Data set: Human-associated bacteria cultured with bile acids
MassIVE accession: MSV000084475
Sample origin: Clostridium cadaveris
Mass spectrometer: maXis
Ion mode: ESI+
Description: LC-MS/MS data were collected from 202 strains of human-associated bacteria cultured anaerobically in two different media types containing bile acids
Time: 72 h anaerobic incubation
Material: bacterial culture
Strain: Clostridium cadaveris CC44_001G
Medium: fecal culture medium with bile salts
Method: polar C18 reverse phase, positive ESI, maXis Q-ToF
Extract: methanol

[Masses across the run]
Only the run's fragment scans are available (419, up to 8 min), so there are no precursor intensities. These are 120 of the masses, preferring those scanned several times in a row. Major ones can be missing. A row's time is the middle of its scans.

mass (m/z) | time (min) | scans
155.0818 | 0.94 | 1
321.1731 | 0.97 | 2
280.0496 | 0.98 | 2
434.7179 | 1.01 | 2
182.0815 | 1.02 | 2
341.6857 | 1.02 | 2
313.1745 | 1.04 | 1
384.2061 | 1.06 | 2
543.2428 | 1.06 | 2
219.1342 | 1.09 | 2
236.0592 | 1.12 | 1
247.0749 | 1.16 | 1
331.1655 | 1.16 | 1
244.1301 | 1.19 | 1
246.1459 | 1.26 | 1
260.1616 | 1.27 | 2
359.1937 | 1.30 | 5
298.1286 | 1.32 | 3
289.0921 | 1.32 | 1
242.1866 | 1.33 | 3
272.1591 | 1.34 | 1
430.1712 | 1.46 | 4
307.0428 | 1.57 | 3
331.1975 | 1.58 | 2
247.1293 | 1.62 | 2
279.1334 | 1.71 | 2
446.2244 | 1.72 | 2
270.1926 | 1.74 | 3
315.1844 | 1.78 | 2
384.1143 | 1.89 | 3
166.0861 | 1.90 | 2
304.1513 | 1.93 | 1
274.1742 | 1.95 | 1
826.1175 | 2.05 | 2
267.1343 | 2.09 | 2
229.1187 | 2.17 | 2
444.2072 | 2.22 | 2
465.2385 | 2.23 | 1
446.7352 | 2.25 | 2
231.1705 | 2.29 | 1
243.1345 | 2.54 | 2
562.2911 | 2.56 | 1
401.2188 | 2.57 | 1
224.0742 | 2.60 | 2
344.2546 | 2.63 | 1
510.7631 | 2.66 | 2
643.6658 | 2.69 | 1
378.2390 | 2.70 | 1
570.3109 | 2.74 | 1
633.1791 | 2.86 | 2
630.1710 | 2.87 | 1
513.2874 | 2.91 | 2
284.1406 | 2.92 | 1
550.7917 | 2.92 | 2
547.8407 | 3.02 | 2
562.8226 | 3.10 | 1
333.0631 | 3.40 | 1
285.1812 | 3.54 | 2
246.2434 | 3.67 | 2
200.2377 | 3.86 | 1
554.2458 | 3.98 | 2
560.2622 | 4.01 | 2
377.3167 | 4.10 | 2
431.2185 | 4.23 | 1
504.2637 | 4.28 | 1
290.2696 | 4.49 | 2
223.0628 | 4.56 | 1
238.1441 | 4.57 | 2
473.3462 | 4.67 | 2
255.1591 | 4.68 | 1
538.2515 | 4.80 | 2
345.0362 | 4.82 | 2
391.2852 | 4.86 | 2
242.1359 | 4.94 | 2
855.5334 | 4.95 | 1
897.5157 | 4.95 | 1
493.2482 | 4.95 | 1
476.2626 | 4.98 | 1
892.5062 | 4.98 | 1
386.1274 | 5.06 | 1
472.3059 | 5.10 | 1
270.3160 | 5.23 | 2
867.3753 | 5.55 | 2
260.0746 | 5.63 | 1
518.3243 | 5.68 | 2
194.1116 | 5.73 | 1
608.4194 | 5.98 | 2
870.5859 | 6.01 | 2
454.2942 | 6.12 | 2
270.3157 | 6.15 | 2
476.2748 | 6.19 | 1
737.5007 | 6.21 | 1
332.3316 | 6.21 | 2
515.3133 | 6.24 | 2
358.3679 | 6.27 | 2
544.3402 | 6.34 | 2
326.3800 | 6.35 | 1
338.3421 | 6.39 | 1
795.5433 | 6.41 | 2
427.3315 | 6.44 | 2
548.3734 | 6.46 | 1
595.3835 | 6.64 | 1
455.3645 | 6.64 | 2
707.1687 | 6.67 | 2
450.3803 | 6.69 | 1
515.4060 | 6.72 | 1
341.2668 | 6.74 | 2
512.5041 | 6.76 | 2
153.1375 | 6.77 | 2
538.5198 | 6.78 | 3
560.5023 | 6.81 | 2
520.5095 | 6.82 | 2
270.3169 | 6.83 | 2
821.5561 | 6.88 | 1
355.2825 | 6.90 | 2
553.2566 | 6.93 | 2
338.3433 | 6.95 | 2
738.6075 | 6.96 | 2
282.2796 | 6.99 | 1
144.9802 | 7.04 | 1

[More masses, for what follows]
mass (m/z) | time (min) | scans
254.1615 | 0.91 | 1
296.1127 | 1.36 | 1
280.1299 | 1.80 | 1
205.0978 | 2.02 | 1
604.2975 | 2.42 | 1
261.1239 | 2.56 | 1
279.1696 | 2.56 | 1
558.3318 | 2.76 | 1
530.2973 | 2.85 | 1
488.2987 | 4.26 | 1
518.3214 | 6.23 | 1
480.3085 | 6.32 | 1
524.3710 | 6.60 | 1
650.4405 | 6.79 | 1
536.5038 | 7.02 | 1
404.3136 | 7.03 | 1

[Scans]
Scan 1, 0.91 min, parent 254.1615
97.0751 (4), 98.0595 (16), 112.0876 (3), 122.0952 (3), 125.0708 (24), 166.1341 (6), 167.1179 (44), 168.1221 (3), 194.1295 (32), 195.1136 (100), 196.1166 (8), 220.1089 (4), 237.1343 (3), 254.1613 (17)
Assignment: [M+H]+ of C11H19N5O2; a weak lead is Verpacamide A, NC(N)=NCCCC1NC(=O)C2CCCN2C1=O or something close to it.
Peaks: m/z 254.1613 C11H20N5O2+ (precursor); m/z 195.1136 C10H15N2O2+; m/z 194.1295 C10H16N3O+; m/z 167.1179 C9H15N2O+; m/z 166.1341 C9H16N3+; m/z 125.0708 C6H9N2O+; m/z 98.0595 C5H8NO+; m/z 97.0751 C5H9N2+

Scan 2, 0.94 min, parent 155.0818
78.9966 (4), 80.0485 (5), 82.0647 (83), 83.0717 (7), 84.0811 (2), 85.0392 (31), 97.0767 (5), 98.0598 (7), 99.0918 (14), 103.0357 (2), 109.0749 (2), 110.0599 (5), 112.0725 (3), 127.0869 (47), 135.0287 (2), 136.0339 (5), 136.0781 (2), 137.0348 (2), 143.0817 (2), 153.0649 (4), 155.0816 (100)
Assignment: Likely Cyclo-prolylglycine, O=C1NCC(=O)N2CCCC12 or a close isomer (C7H10N2O2, [M+H]+).
Peaks: m/z 155.0816 C7H11N2O2+ (precursor); m/z 127.0869 C6H11N2O+; m/z 110.0599 C6H8NO+; m/z 99.0918 C5H11N2+; m/z 98.0598 C5H8NO+; m/z 97.0767 C5H9N2+; m/z 85.0392 C3H5N2O+; m/z 82.0647 C5H8N+

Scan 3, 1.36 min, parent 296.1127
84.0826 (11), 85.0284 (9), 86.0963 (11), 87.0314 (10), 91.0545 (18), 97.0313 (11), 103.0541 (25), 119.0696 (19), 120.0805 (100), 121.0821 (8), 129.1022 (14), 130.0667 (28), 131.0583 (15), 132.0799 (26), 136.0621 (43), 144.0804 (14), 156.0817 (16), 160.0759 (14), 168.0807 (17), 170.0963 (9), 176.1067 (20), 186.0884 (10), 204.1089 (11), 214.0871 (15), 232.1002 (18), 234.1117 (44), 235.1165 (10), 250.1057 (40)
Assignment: [M+H]+ of C14H17NO6; a weak lead is 2-[[(1R)-1-carboxy-2-phenylethyl]amino]pentanedioic acid, O=C(O)CCC(NC(Cc1ccccc1)C(=O)O)C(=O)O or something close to it.
Peaks: m/z 234.1117 C13H16NO3+; m/z 214.0871 C13H12NO2+; m/z 176.1067 C11H14NO+; m/z 170.0963 C12H12N+; m/z 168.0807 C12H10N+; m/z 160.0759 C10H10NO+; m/z 156.0817 C11H10N+; m/z 144.0804 C10H10N+; m/z 132.0799 C9H10N+; m/z 120.0805 C8H10N+; m/z 119.0696 C5H11O3+; m/z 103.0541 C8H7+; m/z 91.0545 C7H7+; m/z 86.0963 C5H12N+; m/z 85.0284 C4H5O2+
Candidates for C14H17NO6 [M+H]+, with the chance of each: 2-[[(1R)-1-carboxy-2-phenylethyl]amino]pentanedioic acid, O=C(O)CCC(NC(Cc1ccccc1)C(=O)O)C(=O)O: 0.28; other: 0.72

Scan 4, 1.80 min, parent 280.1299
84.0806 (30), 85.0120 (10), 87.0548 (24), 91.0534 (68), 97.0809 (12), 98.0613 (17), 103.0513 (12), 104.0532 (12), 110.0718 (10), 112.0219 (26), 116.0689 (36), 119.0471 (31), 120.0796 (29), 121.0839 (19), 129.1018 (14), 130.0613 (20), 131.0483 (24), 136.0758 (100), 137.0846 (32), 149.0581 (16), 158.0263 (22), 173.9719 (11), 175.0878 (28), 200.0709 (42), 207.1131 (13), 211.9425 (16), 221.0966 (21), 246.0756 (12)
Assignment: [M+H]+ of C13H17N3O4; a weak lead is asparaginyl-phenylalanine, NC(=O)CC(N)C(=O)NC(Cc1ccccc1)C(=O)O or something close to it.
Peaks: m/z 207.1131 C11H15N2O2+; m/z 200.0709 C12H10NO2+; m/z 149.0581 C7H7N3O+•; m/z 137.0846 C8H11NO+•; m/z 136.0758 C8H10NO+; m/z 131.0483 C9H7O+; m/z 130.0613 C4H8N3O2+; m/z 129.1018 C6H13N2O+; m/z 119.0471 C6H5N3+•; m/z 110.0718 C5H8N3+; m/z 91.0534 C7H7+; m/z 87.0548 C3H7N2O+; m/z 84.0806 C5H10N+
Candidates for C13H17N3O4 [M+H]+, with the chance of each: asparaginyl-phenylalanine, NC(=O)CC(N)C(=O)NC(Cc1ccccc1)C(=O)O: 0.47; other: 0.53

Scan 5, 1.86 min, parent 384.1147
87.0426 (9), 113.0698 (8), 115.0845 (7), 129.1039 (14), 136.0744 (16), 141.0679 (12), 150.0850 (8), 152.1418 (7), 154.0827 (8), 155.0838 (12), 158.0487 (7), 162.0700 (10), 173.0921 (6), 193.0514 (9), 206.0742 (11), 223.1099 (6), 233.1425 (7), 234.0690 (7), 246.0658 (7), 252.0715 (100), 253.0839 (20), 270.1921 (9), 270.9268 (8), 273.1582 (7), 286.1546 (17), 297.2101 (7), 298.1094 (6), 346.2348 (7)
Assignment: [M+H]+ of C14H17N5O8; best candidate, uncertain: S-N6-succinyladenosine, O=C(O)CC(Nc1ncnc2c1ncn2C1OC(CO)C(O)C1O)C(=O)O.
Peaks: m/z 252.0715 C8H14NO8+; m/z 173.0921 C7H13N2O3+; m/z 154.0827 C3H12N3O4+; m/z 136.0744 C6H8N4+•
Candidates for C14H17N5O8 [M+H]+, with the chance of each: S-N6-succinyladenosine, O=C(O)CC(Nc1ncnc2c1ncn2C1OC(CO)C(O)C1O)C(=O)O: 0.67; other: 0.33

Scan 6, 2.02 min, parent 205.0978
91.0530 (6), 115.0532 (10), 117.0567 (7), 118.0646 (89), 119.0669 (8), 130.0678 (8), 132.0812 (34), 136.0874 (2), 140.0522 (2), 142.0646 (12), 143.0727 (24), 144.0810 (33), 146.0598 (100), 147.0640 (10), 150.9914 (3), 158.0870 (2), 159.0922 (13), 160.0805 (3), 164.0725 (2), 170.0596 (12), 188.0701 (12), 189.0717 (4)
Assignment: Tryptophan, C11H12N2O2, [M+H]+, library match (level 2). SMILES NC(Cc1c[nH]c2ccccc12)C(=O)O.
Peaks: m/z 188.0701 C11H10NO2+; m/z 170.0596 C11H8NO+; m/z 159.0922 C10H11N2+ tryptophan immonium; m/z 146.0598 C9H8NO+; m/z 144.0810 C10H10N+; m/z 143.0727 C10H9N+•; m/z 142.0646 C10H8N+; m/z 132.0812 C9H10N+ (piece *Cc1c[nH]c2ccccc12); m/z 118.0646 C8H8N+ (piece *c1c[nH]c2ccccc12)

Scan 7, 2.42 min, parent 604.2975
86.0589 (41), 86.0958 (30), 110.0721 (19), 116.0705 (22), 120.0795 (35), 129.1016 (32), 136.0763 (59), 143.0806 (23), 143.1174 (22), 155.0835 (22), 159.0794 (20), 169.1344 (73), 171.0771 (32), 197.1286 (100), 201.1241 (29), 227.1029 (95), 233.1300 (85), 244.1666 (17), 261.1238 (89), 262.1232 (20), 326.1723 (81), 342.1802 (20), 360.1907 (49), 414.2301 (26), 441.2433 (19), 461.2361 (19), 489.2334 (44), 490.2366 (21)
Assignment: [M+H]+ of C29H41N5O9; a weak lead is beta-casochemotide-1, CC(C)C(NC(=O)C1CCCN1C(=O)C(N)Cc1ccc(O)cc1)C(=O)NC(CCC(=O)O)C(=O)N1CCCC1C(=O)O or something close to it.
Peaks: m/z 489.2334 C24H33N4O7+; m/z 461.2361 C20H35N3O9+•; m/z 414.2301 C27H30N2O2+•; m/z 360.1907 C19H26N3O4+; m/z 342.1802 C19H24N3O3+; m/z 262.1232 C18H16NO+; m/z 261.1238 C14H17N2O3+; m/z 244.1666 C11H22N3O3+; m/z 227.1029 C10H15N2O4+; m/z 201.1241 C9H17N2O3+; m/z 197.1286 C10H17N2O2+; m/z 171.0771 C7H11N2O3+; m/z 169.1344 C9H17N2O+; m/z 159.0794 C9H9N3+•; m/z 143.1174 C7H15N2O+; m/z 136.0763 C8H10NO+; m/z 129.1016 C6H13N2O+; m/z 116.0705 C5H10NO2+; m/z 110.0721 C5H8N3+; m/z 86.0958 C5H12N+

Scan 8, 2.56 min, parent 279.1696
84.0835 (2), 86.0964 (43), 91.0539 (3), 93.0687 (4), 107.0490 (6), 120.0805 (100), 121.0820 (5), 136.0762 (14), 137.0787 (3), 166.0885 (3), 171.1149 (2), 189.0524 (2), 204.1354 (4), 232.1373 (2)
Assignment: Likely H-Ile-Phe, CCC(C)C(N)C(=O)NC(Cc1ccccc1)C(=O)O or a close isomer (C15H22N2O3, [M+H]+).
Peaks: m/z 136.0762 C8H10NO+; m/z 120.0805 C8H10N+; m/z 107.0490 C7H7O+; m/z 86.0964 C5H12N+

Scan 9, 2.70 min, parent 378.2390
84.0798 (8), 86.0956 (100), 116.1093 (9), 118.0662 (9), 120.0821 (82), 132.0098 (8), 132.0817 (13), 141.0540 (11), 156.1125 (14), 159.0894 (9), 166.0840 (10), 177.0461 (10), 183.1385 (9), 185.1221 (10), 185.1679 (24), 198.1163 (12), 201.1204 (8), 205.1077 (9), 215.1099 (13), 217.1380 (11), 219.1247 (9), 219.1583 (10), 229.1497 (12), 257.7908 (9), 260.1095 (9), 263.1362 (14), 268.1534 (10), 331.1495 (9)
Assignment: [M+H]+ of C20H31N3O4; a weak lead is Leu-Val-Phe, CC(C)CC(N)C(=O)NC(C(=O)NC(Cc1ccccc1)C(=O)O)C(C)C or something close to it.

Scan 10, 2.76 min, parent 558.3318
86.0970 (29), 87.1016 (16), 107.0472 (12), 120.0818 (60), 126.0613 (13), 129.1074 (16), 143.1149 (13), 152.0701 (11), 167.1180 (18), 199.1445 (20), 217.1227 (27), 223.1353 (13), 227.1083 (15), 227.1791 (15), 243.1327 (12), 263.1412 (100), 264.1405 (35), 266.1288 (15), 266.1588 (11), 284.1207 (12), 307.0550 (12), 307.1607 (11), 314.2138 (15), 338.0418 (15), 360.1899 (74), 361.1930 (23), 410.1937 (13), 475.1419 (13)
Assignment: [M+H]+ of C29H43N5O6; a weak lead is CC(C)C(N)C(=O)NC(C(=O)N1CCCC1C(=O)N1CCCC1C(=O)NC(Cc1ccccc1)C(=O)O)C(C)C or something close to it. This scan alone may not settle the call.
Peaks: m/z 410.1937 C22H26N4O4+•; m/z 307.1607 C11H23N4O6+; m/z 284.1207 C21H16O+•; m/z 266.1288 C16H16N3O+; m/z 263.1412 C17H17N3+•; m/z 243.1327 C9H17N5O3+•; m/z 227.1791 C17H23+; m/z 223.1353 C16H17N+•; m/z 217.1227 C14H17O2+; m/z 199.1445 C10H19N2O2+; m/z 167.1180 C9H15N2O+; m/z 152.0701 C8H10NO2+; m/z 120.0818 C8H10N+; m/z 107.0472 C5H5N3+•; m/z 86.0970 C5H12N+
Candidates for C29H43N5O6 [M+H]+, with the chance of each: CC(C)C(N)C(=O)NC(C(=O)N1CCCC1C(=O)N1CCCC1C(=O)NC(Cc1ccccc1)C(=O)O)C(C)C: 0.36; other: 0.64

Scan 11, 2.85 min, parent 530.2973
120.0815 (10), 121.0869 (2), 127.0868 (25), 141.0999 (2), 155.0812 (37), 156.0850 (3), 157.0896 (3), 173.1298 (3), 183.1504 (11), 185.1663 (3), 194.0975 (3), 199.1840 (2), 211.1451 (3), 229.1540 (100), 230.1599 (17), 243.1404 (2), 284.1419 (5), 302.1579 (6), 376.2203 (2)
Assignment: [M+H]+ of C27H39N5O6; a weak lead is CCC(C)C(NC(=O)C1CCCN1C(=O)C(Cc1ccccc1)NC(=O)C1CCCN1C(=O)CN)C(=O)O or something close to it.
Peaks: m/z 229.1540 C11H21N2O3+; m/z 155.0812 C7H11N2O2+; m/z 127.0868 C6H11N2O+; m/z 120.0815 C8H10N+
Candidates for C27H39N5O6 [M+H]+, with the chance of each: CCC(C)C(NC(=O)C1CCCN1C(=O)C(Cc1ccccc1)NC(=O)C1CCCN1C(=O)CN)C(=O)O: 0.20; CC(C)CC(NC(=O)C1CCCN1C(=O)C(Cc1ccccc1)NC(=O)C1CCCN1C(=O)CN)C(=O)O: 0.13; other: 0.67

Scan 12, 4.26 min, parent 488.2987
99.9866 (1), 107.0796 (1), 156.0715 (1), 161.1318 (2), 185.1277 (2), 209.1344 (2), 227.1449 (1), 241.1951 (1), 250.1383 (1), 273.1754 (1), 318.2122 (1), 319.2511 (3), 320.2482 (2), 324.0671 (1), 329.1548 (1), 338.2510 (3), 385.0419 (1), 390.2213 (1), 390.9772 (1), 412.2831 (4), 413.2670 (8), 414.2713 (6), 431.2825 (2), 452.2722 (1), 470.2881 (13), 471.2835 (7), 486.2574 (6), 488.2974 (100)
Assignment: Likely glycocholic acid, CC(CCC(=O)NCC(=O)O)C1CCC2C3C(O)CC4CC(O)CCC4(C)C3CC(O)C12C or a close isomer (C26H43NO6, [M+Na]+).

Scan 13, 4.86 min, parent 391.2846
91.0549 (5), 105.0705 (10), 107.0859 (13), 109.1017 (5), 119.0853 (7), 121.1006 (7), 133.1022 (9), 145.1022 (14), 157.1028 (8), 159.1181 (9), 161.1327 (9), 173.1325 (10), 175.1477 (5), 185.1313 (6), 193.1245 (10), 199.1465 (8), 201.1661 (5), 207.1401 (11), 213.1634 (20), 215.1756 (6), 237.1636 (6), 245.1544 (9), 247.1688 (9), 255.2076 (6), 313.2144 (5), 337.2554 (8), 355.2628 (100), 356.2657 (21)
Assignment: C24H40O5, seen as [M+H-H2O]+. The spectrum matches cholic acid, CC(CCC(=O)O)C1CCC2C3C(O)CC4CC(O)CCC4(C)C3CC(O)C12C (MSI level 2). Alternative with the same formula: CC(CCC(=O)O)C1CCC2(O)C3C(O)CC4CC(O)CCC4(C)C3CCC12C.
Peaks: m/z 355.2628 C24H35O2+; m/z 247.1688 C16H23O2+; m/z 245.1544 C16H21O2+; m/z 213.1634 C16H21+; m/z 175.1477 C13H19+; m/z 173.1325 C13H17+; m/z 161.1327 C12H17+; m/z 145.1022 C11H13+; m/z 133.1022 C10H13+; m/z 121.1006 C9H13+; m/z 119.0853 C9H11+; m/z 109.1017 C8H13+; m/z 107.0859 C8H11+; m/z 105.0705 C8H9+

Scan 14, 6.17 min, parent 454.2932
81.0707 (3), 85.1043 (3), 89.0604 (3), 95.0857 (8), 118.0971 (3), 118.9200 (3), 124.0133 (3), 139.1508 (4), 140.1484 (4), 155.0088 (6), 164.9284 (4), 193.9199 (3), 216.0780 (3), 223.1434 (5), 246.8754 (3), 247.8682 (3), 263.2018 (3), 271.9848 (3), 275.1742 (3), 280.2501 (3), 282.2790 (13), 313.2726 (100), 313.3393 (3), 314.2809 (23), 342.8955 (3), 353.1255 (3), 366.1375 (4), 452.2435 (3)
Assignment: Fragments are those of a lysophosphatidylethanolamine. Mass fits LPE 16:0, C21H44NO7P, as [M+H]+. The spectrum gives chain length, not branching or attachment site.
Peaks: m/z 313.2726 C19H37O3+; m/z 282.2790 C18H36NO+; m/z 95.0857 C7H11+

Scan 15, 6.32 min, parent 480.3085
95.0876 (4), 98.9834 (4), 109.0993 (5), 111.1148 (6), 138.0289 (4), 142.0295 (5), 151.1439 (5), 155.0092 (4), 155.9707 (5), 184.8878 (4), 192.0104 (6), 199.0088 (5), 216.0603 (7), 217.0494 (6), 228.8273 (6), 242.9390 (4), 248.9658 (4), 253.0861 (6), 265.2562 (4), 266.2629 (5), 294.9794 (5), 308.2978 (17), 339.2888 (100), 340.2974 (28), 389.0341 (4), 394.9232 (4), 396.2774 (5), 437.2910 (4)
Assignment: Level 3: LPE 18:1 | C23H46NO7P | [M+H]+.
Peaks: m/z 339.2888 C21H39O3+; m/z 98.9834 H4O4P+

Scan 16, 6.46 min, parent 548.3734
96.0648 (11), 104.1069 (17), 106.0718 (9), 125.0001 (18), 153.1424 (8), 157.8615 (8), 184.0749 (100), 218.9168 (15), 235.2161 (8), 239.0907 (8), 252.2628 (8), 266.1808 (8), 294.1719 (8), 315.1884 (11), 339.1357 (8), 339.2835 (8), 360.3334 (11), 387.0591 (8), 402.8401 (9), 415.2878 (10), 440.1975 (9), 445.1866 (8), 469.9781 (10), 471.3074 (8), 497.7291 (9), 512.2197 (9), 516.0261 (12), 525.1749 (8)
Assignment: Level 3: LPC 20:2 | C28H54NO7P | [M+H]+. Double-bond position and branching are not determined.
Peaks: m/z 184.0749 C12H10NO+; m/z 125.0001 C2H6O4P+; m/z 104.1069 C5H14NO+

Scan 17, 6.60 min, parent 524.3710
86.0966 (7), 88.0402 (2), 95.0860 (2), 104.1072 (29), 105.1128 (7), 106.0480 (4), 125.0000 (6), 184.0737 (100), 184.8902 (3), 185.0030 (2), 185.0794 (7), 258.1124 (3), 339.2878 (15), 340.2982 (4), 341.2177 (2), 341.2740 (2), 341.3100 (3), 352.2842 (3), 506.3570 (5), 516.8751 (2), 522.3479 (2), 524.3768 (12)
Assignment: Lipid: LPC 18:0 (C26H54NO7P, [M+H]+).
Peaks: m/z 524.3768 C26H55NO7P+ (precursor); m/z 184.0737 C5H15NO4P+; m/z 125.0000 C2H6O4P+; m/z 104.1072 C5H14NO+; m/z 86.0966 C5H12N+

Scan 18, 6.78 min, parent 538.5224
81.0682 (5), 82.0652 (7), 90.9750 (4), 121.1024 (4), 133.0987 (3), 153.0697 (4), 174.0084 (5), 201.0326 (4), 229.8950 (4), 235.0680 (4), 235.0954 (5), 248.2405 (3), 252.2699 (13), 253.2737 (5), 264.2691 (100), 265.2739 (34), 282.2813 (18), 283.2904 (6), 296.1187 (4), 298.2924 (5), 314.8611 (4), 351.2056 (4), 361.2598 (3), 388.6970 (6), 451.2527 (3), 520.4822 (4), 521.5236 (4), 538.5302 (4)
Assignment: [M+H]+ of Cer 18:1;O2/16:0, C34H67NO3 (rule-based lipid annotation).
Peaks: m/z 264.2691 C18H34N+; m/z 82.0652 C5H8N+

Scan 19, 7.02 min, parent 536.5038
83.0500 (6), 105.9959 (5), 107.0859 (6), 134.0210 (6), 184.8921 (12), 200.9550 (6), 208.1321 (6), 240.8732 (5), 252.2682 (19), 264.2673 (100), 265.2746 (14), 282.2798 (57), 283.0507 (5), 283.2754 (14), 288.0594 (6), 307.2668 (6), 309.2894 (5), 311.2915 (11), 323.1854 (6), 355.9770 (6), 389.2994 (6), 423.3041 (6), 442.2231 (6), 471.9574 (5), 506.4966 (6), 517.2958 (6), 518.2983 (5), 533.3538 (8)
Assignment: The fragments point to ceramide: Cer 18:1;O2/16:1, C34H65NO3, [M+H]+. Double-bond positions are not determined.
Peaks: m/z 282.2798 C18H36NO+; m/z 252.2682 C17H34N+; m/z 107.0859 C8H11+; m/z 83.0500 C5H7O+

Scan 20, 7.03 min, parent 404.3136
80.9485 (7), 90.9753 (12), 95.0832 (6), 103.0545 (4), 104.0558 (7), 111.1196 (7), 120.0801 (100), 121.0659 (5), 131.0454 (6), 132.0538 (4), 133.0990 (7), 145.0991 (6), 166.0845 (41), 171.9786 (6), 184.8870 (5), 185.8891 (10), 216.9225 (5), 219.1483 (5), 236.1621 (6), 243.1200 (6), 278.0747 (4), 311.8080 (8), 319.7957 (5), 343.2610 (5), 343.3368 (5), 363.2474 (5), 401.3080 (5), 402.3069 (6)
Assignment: A weak lead: FA 18:1 amide of valine, C23H43NO3, [M+Na]+.
Peaks: m/z 343.2610 C21H36NaO2+; m/z 236.1621 C12H23NNaO2+; m/z 166.0845 C7H13NNaO2+; m/z 120.0801 C8H10N+; m/z 103.0545 C8H7+

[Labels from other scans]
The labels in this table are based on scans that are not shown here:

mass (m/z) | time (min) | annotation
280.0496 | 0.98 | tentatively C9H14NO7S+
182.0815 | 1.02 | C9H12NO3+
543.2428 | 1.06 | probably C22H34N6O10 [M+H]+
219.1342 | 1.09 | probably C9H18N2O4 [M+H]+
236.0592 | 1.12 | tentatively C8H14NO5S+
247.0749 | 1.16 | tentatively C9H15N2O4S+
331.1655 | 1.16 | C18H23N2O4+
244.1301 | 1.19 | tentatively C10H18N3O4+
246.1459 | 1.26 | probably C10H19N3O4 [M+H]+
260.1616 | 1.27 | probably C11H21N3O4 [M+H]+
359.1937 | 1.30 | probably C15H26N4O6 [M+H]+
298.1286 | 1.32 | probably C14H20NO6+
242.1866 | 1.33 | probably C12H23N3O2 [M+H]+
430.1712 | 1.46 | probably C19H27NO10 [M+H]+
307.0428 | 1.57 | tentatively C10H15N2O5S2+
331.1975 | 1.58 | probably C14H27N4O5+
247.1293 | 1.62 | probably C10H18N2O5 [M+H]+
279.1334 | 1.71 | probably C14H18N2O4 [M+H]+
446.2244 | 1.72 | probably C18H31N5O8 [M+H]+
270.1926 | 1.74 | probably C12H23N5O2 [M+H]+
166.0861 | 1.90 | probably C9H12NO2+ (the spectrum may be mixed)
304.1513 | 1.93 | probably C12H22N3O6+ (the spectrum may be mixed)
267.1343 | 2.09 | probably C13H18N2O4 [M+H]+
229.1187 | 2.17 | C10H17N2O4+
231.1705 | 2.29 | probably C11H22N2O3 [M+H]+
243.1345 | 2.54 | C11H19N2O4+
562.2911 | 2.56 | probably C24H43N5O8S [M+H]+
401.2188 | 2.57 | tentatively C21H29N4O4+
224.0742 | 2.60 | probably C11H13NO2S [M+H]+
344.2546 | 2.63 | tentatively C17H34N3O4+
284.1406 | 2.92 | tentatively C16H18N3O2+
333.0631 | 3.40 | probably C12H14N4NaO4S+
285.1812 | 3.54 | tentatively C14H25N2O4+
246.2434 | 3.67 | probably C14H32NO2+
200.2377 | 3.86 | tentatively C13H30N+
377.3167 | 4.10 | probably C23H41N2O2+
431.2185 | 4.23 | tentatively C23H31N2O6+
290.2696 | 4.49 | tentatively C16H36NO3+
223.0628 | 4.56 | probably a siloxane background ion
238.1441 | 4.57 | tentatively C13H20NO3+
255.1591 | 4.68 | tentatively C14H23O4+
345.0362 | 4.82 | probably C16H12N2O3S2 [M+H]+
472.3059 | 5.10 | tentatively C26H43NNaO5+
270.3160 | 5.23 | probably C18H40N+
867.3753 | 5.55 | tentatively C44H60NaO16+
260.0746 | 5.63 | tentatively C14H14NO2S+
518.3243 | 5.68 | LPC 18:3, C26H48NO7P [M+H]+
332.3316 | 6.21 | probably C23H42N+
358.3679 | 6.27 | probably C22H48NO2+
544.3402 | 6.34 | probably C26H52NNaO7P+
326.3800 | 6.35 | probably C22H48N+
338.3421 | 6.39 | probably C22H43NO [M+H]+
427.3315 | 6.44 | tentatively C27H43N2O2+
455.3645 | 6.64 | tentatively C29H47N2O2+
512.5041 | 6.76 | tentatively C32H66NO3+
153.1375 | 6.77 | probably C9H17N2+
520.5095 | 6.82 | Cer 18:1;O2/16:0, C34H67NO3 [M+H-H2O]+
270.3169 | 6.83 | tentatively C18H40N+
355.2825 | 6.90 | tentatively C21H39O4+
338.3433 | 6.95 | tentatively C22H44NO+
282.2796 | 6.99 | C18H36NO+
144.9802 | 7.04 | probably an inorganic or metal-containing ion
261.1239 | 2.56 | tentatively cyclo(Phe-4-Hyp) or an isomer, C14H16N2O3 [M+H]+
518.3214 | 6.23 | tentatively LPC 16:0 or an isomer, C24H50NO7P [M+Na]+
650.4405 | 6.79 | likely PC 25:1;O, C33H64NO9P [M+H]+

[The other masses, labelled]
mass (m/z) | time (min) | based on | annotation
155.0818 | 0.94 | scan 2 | likely Cyclo-prolylglycine or an isomer, C7H10N2O2 [M+H]+
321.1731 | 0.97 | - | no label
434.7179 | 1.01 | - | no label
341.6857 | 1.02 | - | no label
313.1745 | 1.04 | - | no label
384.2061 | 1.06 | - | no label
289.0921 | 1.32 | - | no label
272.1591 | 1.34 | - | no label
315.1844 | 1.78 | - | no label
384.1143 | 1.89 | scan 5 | tentatively S-N6-succinyladenosine, C14H17N5O8 [M+H]+
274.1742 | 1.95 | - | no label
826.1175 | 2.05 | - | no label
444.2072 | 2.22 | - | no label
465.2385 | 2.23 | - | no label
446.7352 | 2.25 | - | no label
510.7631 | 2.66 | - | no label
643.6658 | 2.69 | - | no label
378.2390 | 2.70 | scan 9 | tentatively Leu-Val-Phe or an isomer, C20H31N3O4 [M+H]+
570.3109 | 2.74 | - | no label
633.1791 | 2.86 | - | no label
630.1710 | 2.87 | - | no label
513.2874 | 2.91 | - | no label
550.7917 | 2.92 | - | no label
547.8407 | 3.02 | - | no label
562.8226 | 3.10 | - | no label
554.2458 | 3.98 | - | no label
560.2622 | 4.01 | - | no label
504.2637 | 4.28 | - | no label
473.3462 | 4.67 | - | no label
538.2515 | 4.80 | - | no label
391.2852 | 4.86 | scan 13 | putatively cholic acid or an isomer, C24H40O5 [M+H-H2O]+
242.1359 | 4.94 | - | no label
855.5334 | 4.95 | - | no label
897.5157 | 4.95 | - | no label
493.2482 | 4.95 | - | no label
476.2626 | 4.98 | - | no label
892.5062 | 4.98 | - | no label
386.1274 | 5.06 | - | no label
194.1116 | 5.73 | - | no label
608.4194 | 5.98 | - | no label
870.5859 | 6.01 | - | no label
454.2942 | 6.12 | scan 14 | LPE 16:0, C21H44NO7P [M+H]+
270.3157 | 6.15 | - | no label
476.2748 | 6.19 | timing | probably [M+Na]+ of the molecule that gives 454.2942 (LPE 16:0)
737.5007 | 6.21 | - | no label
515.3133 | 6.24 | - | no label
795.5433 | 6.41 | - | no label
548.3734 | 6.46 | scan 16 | LPC 20:2, C28H54NO7P [M+H]+
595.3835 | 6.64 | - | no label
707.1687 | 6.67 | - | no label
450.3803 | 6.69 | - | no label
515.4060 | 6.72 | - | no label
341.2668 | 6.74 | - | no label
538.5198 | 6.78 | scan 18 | Cer 18:1;O2/16:0, C34H67NO3 [M+H]+
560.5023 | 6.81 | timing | probably [M+Na]+ of the molecule that gives 538.5198 (Cer 18:1;O2/16:0)
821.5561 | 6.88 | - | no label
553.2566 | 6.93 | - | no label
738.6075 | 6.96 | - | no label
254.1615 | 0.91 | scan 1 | tentatively Verpacamide A or an isomer, C11H19N5O2 [M+H]+
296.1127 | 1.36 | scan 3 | tentatively 2-[[(1R)-1-carboxy-2-phenylethyl]amino]pentanedioic acid or an isomer, C14H17NO6 [M+H]+
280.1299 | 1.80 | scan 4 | tentatively asparaginyl-phenylalanine or an isomer, C13H17N3O4 [M+H]+
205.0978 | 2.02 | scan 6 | putatively Tryptophan, C11H12N2O2 [M+H]+
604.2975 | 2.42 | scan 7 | tentatively beta-casochemotide-1 or an isomer, C29H41N5O9 [M+H]+
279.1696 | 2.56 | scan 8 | likely H-Ile-Phe or an isomer, C15H22N2O3 [M+H]+
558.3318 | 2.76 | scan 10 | tentatively CC(C)C(N)C(=O)NC(C(=O)N1CCCC1C(=O)N1CCCC1C(=O)NC(Cc1ccccc1)C(=O)O)C(C)C or an isomer, C29H43N5O6 [M+H]+
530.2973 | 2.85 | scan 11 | tentatively CCC(C)C(NC(=O)C1CCCN1C(=O)C(Cc1ccccc1)NC(=O)C1CCCN1C(=O)CN)C(=O)O or an isomer, C27H39N5O6 [M+H]+
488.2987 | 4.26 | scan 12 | likely glycocholic acid or an isomer, C26H43NO6 [M+Na]+
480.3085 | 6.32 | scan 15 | LPE 18:1, C23H46NO7P [M+H]+
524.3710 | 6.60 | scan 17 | LPC 18:0, C26H54NO7P [M+H]+
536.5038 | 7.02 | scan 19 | Cer 18:1;O2/16:1, C34H65NO3 [M+H]+
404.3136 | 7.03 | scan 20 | tentatively FA 18:1 amide of valine, C23H43NO3 [M+Na]+

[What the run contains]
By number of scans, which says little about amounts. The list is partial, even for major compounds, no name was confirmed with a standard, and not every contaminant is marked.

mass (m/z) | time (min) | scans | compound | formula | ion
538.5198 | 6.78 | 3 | Cer 18:1;O2/16:0 | C34H67NO3 | [M+H]+
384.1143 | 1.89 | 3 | tentatively S-N6-succinyladenosine | C14H17N5O8 | [M+H]+
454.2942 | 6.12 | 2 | LPE 16:0 | C21H44NO7P | [M+H]+
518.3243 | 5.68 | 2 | LPC 18:3 | C26H48NO7P | [M+H]+
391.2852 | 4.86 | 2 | putatively cholic acid or an isomer | C24H40O5 | [M+H-H2O]+
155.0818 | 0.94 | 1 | likely Cyclo-prolylglycine or an isomer | C7H10N2O2 | [M+H]+
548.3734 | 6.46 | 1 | LPC 20:2 | C28H54NO7P | [M+H]+
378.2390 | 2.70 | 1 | tentatively Leu-Val-Phe or an isomer | C20H31N3O4 | [M+H]+
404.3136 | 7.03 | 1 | tentatively FA 18:1 amide of valine | C23H43NO3 | [M+Na]+
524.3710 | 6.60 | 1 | LPC 18:0 | C26H54NO7P | [M+H]+
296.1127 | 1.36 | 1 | tentatively 2-[[(1R)-1-carboxy-2-phenylethyl]amino]pentanedioic acid or an isomer | C14H17NO6 | [M+H]+
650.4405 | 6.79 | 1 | likely PC 25:1;O | C33H64NO9P | [M+H]+
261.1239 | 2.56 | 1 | tentatively cyclo(Phe-4-Hyp) or an isomer | C14H16N2O3 | [M+H]+
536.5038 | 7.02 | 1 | Cer 18:1;O2/16:1 | C34H65NO3 | [M+H]+
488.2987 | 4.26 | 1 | likely glycocholic acid or an isomer | C26H43NO6 | [M+Na]+
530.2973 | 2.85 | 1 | tentatively CCC(C)C(NC(=O)C1CCCN1C(=O)C(Cc1ccccc1)NC(=O)C1CCCN1C(=O)CN)C(=O)O or an isomer | C27H39N5O6 | [M+H]+
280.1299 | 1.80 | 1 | tentatively asparaginyl-phenylalanine or an isomer | C13H17N3O4 | [M+H]+
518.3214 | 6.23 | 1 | tentatively LPC 16:0 or an isomer | C24H50NO7P | [M+Na]+
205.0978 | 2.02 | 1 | putatively Tryptophan | C11H12N2O2 | [M+H]+
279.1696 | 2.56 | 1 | likely H-Ile-Phe or an isomer | C15H22N2O3 | [M+H]+
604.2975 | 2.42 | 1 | tentatively beta-casochemotide-1 or an isomer | C29H41N5O9 | [M+H]+
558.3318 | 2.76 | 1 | tentatively CC(C)C(N)C(=O)NC(C(=O)N1CCCC1C(=O)N1CCCC1C(=O)NC(Cc1ccccc1)C(=O)O)C(C)C or an isomer | C29H43N5O6 | [M+H]+
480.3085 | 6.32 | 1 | LPE 18:1 | C23H46NO7P | [M+H]+
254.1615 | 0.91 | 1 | tentatively Verpacamide A or an isomer | C11H19N5O2 | [M+H]+